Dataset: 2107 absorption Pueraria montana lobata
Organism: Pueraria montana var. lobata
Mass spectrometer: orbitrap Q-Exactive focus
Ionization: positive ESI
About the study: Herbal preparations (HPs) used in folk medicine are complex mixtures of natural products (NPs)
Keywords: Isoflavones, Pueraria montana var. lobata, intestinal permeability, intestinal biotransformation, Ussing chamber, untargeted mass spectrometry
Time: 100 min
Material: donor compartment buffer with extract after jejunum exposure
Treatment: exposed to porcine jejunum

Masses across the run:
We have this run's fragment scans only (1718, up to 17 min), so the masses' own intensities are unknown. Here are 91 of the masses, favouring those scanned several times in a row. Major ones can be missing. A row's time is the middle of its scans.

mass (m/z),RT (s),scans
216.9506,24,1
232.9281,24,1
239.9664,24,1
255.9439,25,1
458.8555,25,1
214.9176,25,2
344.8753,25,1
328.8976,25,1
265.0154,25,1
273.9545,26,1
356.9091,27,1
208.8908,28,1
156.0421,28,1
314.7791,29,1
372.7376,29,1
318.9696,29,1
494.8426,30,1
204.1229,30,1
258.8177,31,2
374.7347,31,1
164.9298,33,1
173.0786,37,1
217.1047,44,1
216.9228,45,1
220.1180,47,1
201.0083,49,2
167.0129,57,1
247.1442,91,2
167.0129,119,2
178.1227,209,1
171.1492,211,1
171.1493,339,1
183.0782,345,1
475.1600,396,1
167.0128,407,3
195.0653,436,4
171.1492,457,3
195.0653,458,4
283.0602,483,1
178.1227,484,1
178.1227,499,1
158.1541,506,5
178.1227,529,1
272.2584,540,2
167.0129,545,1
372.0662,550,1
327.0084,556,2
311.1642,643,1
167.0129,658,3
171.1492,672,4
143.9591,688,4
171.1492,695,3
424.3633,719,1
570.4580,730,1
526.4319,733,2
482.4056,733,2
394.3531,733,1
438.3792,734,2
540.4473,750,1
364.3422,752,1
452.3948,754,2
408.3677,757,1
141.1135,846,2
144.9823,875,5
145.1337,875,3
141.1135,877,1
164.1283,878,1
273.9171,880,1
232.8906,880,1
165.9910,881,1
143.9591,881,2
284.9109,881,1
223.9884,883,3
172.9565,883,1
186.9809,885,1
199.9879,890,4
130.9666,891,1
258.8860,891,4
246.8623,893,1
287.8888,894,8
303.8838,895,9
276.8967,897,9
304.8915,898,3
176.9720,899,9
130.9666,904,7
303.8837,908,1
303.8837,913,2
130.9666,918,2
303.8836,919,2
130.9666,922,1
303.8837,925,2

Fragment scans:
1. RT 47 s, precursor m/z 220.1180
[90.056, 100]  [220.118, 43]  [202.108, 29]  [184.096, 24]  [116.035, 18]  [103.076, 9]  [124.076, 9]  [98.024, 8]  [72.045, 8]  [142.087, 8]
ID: pantothenic acid, C9H17NO5, [M+H]+, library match (level 2). SMILES CC(C)(CO)C(O)C(=O)NCCC(=O)O. Belongs to Organic oxygen compounds > Organooxygen compounds.
Peak assignments: 72.045 C3H6NO+; 90.056 C3H8NO2+; 98.024 C4H4NO2+; 103.076 C5H11O2+; 116.035 C4H6NO3+; 124.076 C7H10NO+; 142.087 C7H12NO2+ (C2H6O3 lost); 184.096 C9H14NO3+ (2 H2O lost); 202.108 C9H16NO4+ (H2O lost); 220.118 C9H18NO5+ (precursor)

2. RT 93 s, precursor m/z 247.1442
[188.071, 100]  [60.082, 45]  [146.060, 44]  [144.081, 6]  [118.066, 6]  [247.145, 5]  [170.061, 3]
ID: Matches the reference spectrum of Hypaphorine. Formula C14H18N2O2, ion [M+H]+, structure C[N+](C)(C)C(Cc1c[nH]c2ccccc12)C(=O)[O-]. Belongs to Carboxylic acids and derivatives.
Peak assignments: 60.082 C3H10N+ protonated trimethylamine; 118.066 C8H8N+; 144.081 C10H10N+; 146.060 C9H8NO+; 170.061 C11H8NO+; 188.071 C11H10NO2+ (C3H9N lost); 247.145 C14H19N2O2+ (precursor)

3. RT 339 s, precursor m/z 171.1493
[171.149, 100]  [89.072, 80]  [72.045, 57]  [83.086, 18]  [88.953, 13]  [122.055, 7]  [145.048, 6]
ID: Tentatively 3-Cyclohexyl-1,1-dimethylurea, CN(C)C(=O)NC1CCCCC1 or a related isomer (C9H18N2O, [M+H]+).
Structure candidates for C9H18N2O [M+H]+, most likely first: 3-Cyclohexyl-1,1-dimethylurea, CN(C)C(=O)NC1CCCCC1, p=33%; none of these, p=67%
Peak assignments: 72.045 C3H6NO+ (C6H13N lost); 83.086 C6H11+ (C3H8N2O lost); 89.072 C3H9N2O+ (C6H10 lost); 171.149 C9H19N2O+ (precursor)

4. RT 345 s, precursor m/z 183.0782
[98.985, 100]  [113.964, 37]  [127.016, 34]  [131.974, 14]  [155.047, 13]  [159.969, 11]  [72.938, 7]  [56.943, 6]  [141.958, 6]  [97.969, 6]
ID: Triethyl phosphate, CCOP(=O)(OCC)OCC; C6H15O4P, [M+H]+. No standard was run. Class: Organic phosphoric acids and derivatives.
Structure candidates for C6H15O4P [M+H]+, most likely first: Triethyl phosphate, CCOP(=O)(OCC)OCC, p=97%; none of these, p=3%
Peak assignments: 98.985 H4O4P+ (C6H12 lost); 127.016 C2H8O4P+ (C4H8 lost); 155.047 C4H12O4P+ (C2H4 lost)

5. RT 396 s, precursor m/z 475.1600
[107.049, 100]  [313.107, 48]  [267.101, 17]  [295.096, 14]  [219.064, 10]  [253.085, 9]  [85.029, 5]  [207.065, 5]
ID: Tentatively COc1ccc(C2=CC(=O)OC2Cc2ccc(O)cc2)c(OC2OC(CO)C(O)C(O)C2O)c1 or a related isomer (C24H26O10, [M+H]+).
Structure candidates for C24H26O10 [M+H]+, most likely first: COc1ccc(C2=CC(=O)OC2Cc2ccc(O)cc2)c(OC2OC(CO)C(O)C(O)C2O)c1, p=45%; COc1ccc(C2=CC(=O)OC2Cc2ccc(OC3OC(CO)C(O)C(O)C3O)cc2)c(O)c1, p=8%; none of these, p=47%
Peak assignments: 85.029 C4H5O2+; 107.049 C7H7O+; 207.065 C11H11O4+; 267.101 C17H15O3+; 313.107 C18H17O5+

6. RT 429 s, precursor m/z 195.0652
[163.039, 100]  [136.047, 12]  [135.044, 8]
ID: C10H11O4+; most likely C10H10O4 as [M+H]+. No structure assigned.
Peak assignments: 135.044 C8H7O2+ (C2H4O2 lost); 163.039 C9H7O3+ (CH4O lost)

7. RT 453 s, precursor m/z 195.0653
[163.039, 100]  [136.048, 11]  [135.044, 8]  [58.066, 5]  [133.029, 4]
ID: C10H11O4+; most likely C10H10O4 as [M+H]+. No structure assigned.
Peak assignments: 133.029 C8H5O2+ (C2H6O2 lost); 135.044 C8H7O2+ (C2H4O2 lost); 163.039 C9H7O3+ (CH4O lost)

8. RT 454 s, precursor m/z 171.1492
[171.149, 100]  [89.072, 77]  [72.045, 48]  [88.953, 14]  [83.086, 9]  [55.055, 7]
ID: C9H19N2O+; most likely C9H18N2O as [M+H]+. No structure assigned.
Structure candidates for C9H18N2O [M+H]+, most likely first: 3-Cyclohexyl-1,1-dimethylurea, CN(C)C(=O)NC1CCCCC1, p=28%; none of these, p=72%
Peak assignments: 55.055 C4H7+; 72.045 C3H6NO+ (C6H13N lost); 83.086 C6H11+ (C3H8N2O lost); 89.072 C3H9N2O+ (C6H10 lost); 171.149 C9H19N2O+ (precursor)

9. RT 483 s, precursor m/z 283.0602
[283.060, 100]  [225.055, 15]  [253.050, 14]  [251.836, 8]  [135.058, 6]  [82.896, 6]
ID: Tentatively Pseudobaptigenin, O=c1c(-c2ccc3c(c2)OCO3)coc2cc(O)ccc12 or a related isomer (C16H10O5, [M+H]+). Class: Isoflavonoids.
Structure candidates for C16H10O5 [M+H]+, most likely first: Pseudobaptigenin, O=c1c(-c2ccc3c(c2)OCO3)coc2cc(O)ccc12, p=36%; Dehydromaackiain, Oc1ccc2c(c1)OCc1c-2oc2cc3c(cc12)OCO3, p=3%; none of these, p=61%
Peak assignments: 225.055 C14H9O3+ (C2H2O2 lost); 253.050 C15H9O4+ (CH2O lost); 283.060 C16H11O5+ (precursor)

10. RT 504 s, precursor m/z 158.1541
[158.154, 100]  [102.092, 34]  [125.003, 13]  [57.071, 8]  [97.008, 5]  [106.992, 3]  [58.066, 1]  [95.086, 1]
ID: C9H20NO+; most likely C9H19NO as [M+H]+. No structure assigned.
Peak assignments: 57.071 C4H9+; 58.066 C3H8N+; 102.092 C5H12NO+ (C4H8 lost); 158.154 C9H20NO+ (precursor)

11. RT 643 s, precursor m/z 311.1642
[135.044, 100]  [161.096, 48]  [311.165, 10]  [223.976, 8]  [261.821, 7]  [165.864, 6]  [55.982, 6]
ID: [M+H]+ of C20H22O3; best candidate, uncertain: Avobenzone, COc1ccc(C(=O)CC(=O)c2ccc(C(C)(C)C)cc2)cc1. Class: Linear 1,3-diarylpropanoids.
Structure candidates for C20H22O3 [M+H]+, most likely first: Avobenzone, COc1ccc(C(=O)CC(=O)c2ccc(C(C)(C)C)cc2)cc1, p=61%; none of these, p=39%
Peak assignments: 135.044 C8H7O2+; 161.096 C11H13O+; 311.165 C20H23O3+ (precursor)

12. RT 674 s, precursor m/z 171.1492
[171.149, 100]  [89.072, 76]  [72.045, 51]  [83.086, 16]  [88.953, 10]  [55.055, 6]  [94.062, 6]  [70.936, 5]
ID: C9H19N2O+; most likely C9H18N2O as [M+H]+. No structure assigned.
Structure candidates for C9H18N2O [M+H]+, most likely first: 3-Cyclohexyl-1,1-dimethylurea, CN(C)C(=O)NC1CCCCC1, p=28%; none of these, p=72%
Peak assignments: 55.055 C4H7+; 72.045 C3H6NO+ (C6H13N lost); 83.086 C6H11+ (C3H8N2O lost); 89.072 C3H9N2O+ (C6H10 lost); 171.149 C9H19N2O+ (precursor)

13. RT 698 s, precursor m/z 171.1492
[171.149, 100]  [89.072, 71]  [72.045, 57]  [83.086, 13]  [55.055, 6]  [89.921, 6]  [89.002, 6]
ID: C9H19N2O+; most likely C9H18N2O as [M+H]+. No structure assigned.
Structure candidates for C9H18N2O [M+H]+, most likely first: 3-Cyclohexyl-1,1-dimethylurea, CN(C)C(=O)NC1CCCCC1, p=28%; none of these, p=72%
Peak assignments: 55.055 C4H7+; 72.045 C3H6NO+ (C6H13N lost); 83.086 C6H11+ (C3H8N2O lost); 89.072 C3H9N2O+ (C6H10 lost); 171.149 C9H19N2O+ (precursor)

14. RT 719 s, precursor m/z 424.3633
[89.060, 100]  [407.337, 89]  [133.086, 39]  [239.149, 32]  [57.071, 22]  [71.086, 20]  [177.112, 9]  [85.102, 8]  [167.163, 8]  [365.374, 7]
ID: [M+NH4]+ of C22H46O6; probably Laureth-5, CCCCCCCCCCCCOCCOCCOCCOCCOCCO or a near isomer. Class: Organooxygen compounds.
Peak assignments: 57.071 C4H9+; 71.086 C5H11+; 85.102 C6H13+; 239.149 C10H23O6+; 407.337 C22H47O6+ (NH3 lost)

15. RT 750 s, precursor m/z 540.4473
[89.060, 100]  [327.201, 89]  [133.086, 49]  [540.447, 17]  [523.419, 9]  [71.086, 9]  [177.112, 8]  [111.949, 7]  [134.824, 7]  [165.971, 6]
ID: Tentatively CCCCCCCCCCCCCCOCCOCCOCCOCCOCCOCCOCCO or a related isomer (C28H58O8, [M+NH4]+). Class: Organooxygen compounds.
Peak assignments: 71.086 C5H11+; 540.447 C28H62NO8+ (precursor)

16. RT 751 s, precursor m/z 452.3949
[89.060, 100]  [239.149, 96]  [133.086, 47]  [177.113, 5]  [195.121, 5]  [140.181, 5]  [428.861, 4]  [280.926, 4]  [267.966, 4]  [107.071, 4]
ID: [M+NH4]+ of C24H50O6; probably CCCCCCCCCCCCCCOCCOCCOCCOCCOCCO or a near isomer. Class: Organooxygen compounds.
Peak assignments: 107.071 C4H11O3+; 239.149 C10H23O6+

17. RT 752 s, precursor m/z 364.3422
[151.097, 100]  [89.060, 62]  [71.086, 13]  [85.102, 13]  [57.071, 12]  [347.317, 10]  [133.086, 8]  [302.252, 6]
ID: Tentatively 2-[2-(2-tetradecoxyethoxy)ethoxy]ethanol, CCCCCCCCCCCCCCOCCOCCOCCO or a related isomer (C20H42O4, [M+NH4]+). Class: Organooxygen compounds.
Peak assignments: 57.071 C4H9+; 71.086 C5H11+; 85.102 C6H13+; 151.097 C6H15O4+; 347.317 C20H43O4+ (NH3 lost)

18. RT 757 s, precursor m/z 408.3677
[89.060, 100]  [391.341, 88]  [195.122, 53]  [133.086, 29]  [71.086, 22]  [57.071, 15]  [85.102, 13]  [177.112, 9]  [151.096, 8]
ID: Tentatively 2-[2-[2-(2-tetradecoxyethoxy)ethoxy]ethoxy]ethanol, CCCCCCCCCCCCCCOCCOCCOCCOCCO or a related isomer (C22H46O5, [M+NH4]+). Class: Organooxygen compounds.
Peak assignments: 57.071 C4H9+; 71.086 C5H11+; 85.102 C6H13+; 151.096 C6H15O4+; 195.122 C8H19O5+

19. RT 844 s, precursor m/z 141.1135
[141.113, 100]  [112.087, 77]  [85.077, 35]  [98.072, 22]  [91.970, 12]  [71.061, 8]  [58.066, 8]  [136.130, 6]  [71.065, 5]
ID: Level 2: Methenamine | C6H12N4 | [M+H]+ | C1N2CN3CN1CN(C2)C3.
Peak assignments: 71.061 C3H7N2+ (C3H6N2 lost); 85.077 C4H9N2+ (C2H4N2 lost); 98.072 C4H8N3+ (C2H5N lost); 112.087 C5H10N3+ (CH3N lost); 141.113 C6H13N4+ (precursor)

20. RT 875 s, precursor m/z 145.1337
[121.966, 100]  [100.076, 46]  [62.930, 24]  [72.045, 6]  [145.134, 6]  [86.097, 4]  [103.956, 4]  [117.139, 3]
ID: C7H17N2O+; most likely C7H16N2O as [M+H]+. No structure assigned. Much of the strong signal is not assigned to this ion.

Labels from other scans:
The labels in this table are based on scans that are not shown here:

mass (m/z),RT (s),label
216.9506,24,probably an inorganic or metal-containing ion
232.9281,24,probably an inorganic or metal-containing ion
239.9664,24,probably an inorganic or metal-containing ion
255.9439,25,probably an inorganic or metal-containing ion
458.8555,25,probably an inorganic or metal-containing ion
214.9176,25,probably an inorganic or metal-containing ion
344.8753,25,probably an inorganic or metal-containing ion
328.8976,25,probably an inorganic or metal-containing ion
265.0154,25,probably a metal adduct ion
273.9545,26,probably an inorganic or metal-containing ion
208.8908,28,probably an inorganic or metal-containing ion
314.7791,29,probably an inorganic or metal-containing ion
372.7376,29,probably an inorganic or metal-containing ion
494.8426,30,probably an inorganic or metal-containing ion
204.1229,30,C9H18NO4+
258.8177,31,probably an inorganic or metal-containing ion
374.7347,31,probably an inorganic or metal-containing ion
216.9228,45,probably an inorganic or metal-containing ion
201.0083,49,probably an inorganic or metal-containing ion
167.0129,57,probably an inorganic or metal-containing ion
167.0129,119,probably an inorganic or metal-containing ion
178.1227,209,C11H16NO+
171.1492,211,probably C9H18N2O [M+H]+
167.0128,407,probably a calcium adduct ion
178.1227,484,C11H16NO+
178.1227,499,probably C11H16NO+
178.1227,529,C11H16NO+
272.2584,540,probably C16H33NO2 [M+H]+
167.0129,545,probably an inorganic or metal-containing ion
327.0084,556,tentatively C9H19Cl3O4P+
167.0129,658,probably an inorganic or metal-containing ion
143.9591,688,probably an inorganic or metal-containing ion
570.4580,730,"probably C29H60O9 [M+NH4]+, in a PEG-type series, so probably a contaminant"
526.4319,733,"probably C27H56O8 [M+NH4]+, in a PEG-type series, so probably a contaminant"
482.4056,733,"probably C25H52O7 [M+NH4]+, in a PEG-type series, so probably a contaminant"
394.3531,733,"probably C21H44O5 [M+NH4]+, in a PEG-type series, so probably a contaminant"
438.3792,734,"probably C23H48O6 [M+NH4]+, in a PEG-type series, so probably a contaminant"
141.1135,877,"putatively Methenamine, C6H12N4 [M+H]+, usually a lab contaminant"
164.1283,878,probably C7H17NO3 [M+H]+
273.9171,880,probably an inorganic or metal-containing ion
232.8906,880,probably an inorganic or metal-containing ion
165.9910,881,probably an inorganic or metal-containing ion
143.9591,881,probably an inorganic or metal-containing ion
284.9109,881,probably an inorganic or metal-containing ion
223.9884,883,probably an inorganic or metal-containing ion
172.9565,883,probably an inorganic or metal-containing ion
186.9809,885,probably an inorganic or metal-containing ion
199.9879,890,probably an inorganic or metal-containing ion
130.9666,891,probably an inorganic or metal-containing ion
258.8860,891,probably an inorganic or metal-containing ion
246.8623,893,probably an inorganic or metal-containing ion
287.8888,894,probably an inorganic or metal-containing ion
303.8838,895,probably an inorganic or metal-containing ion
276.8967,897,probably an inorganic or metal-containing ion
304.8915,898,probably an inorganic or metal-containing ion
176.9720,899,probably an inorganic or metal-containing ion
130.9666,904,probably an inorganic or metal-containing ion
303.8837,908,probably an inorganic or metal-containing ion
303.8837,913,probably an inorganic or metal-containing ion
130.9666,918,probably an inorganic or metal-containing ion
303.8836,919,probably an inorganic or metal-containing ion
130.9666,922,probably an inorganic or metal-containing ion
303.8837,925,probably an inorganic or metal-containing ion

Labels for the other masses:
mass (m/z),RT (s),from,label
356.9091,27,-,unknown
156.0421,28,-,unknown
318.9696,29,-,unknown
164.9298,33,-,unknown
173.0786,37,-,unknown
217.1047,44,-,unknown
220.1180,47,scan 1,"putatively pantothenic acid, C9H17NO5 [M+H]+"
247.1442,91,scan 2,"putatively Hypaphorine, C14H18N2O2 [M+H]+"
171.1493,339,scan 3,"tentatively 3-Cyclohexyl-1,1-dimethylurea or an isomer, C9H18N2O [M+H]+"
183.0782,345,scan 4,"Triethyl phosphate, C6H15O4P [M+H]+, usually a lab contaminant"
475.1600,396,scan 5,"tentatively COc1ccc(C2=CC(=O)OC2Cc2ccc(O)cc2)c(OC2OC(CO)C(O)C(O)C2O)c1 or an isomer, C24H26O10 [M+H]+"
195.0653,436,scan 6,probably C10H10O4 [M+H]+
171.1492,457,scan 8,probably C9H18N2O [M+H]+
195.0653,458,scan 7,probably C10H10O4 [M+H]+
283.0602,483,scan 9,"tentatively Pseudobaptigenin or an isomer, C16H10O5 [M+H]+"
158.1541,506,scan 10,probably C9H19NO [M+H]+
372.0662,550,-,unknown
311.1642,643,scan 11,"tentatively Avobenzone, C20H22O3 [M+H]+"
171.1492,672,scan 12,probably C9H18N2O [M+H]+
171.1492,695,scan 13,probably C9H18N2O [M+H]+
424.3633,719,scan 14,"likely Laureth-5 or an isomer, C22H46O6 [M+NH4]+, usually a lab contaminant"
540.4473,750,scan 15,"tentatively CCCCCCCCCCCCCCOCCOCCOCCOCCOCCOCCOCCO or an isomer, C28H58O8 [M+NH4]+, usually a lab contaminant"
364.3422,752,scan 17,"tentatively 2-[2-(2-tetradecoxyethoxy)ethoxy]ethanol or an isomer, C20H42O4 [M+NH4]+, usually a lab contaminant"
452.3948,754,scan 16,"likely CCCCCCCCCCCCCCOCCOCCOCCOCCOCCO or an isomer, C24H50O6 [M+NH4]+, usually a lab contaminant"
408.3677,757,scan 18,"tentatively 2-[2-[2-(2-tetradecoxyethoxy)ethoxy]ethoxy]ethanol or an isomer, C22H46O5 [M+NH4]+, usually a lab contaminant"
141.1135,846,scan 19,"putatively Methenamine, C6H12N4 [M+H]+, usually a lab contaminant"
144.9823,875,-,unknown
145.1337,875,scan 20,probably C7H16N2O [M+H]+ (the spectrum may be mixed)

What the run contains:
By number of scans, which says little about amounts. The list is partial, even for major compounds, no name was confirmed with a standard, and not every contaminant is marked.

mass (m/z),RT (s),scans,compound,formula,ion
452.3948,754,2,"likely CCCCCCCCCCCCCCOCCOCCOCCOCCOCCO or an isomer, usually a lab contaminant",C24H50O6,[M+NH4]+
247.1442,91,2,putatively Hypaphorine,C14H18N2O2,[M+H]+
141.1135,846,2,"putatively Methenamine, usually a lab contaminant",C6H12N4,[M+H]+
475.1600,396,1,tentatively COc1ccc(C2=CC(=O)OC2Cc2ccc(O)cc2)c(OC2OC(CO)C(O)C(O)C2O)c1 or an isomer,C24H26O10,[M+H]+
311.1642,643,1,tentatively Avobenzone,C20H22O3,[M+H]+
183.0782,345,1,"Triethyl phosphate, usually a lab contaminant",C6H15O4P,[M+H]+
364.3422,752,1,"tentatively 2-[2-(2-tetradecoxyethoxy)ethoxy]ethanol or an isomer, usually a lab contaminant",C20H42O4,[M+NH4]+
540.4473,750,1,"tentatively CCCCCCCCCCCCCCOCCOCCOCCOCCOCCOCCOCCO or an isomer, usually a lab contaminant",C28H58O8,[M+NH4]+
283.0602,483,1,tentatively Pseudobaptigenin or an isomer,C16H10O5,[M+H]+
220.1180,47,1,putatively pantothenic acid,C9H17NO5,[M+H]+
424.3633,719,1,"likely Laureth-5 or an isomer, usually a lab contaminant",C22H46O6,[M+NH4]+
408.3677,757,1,"tentatively 2-[2-[2-(2-tetradecoxyethoxy)ethoxy]ethoxy]ethanol or an isomer, usually a lab contaminant",C22H46O5,[M+NH4]+
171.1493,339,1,"tentatively 3-Cyclohexyl-1,1-dimethylurea or an isomer",C9H18N2O,[M+H]+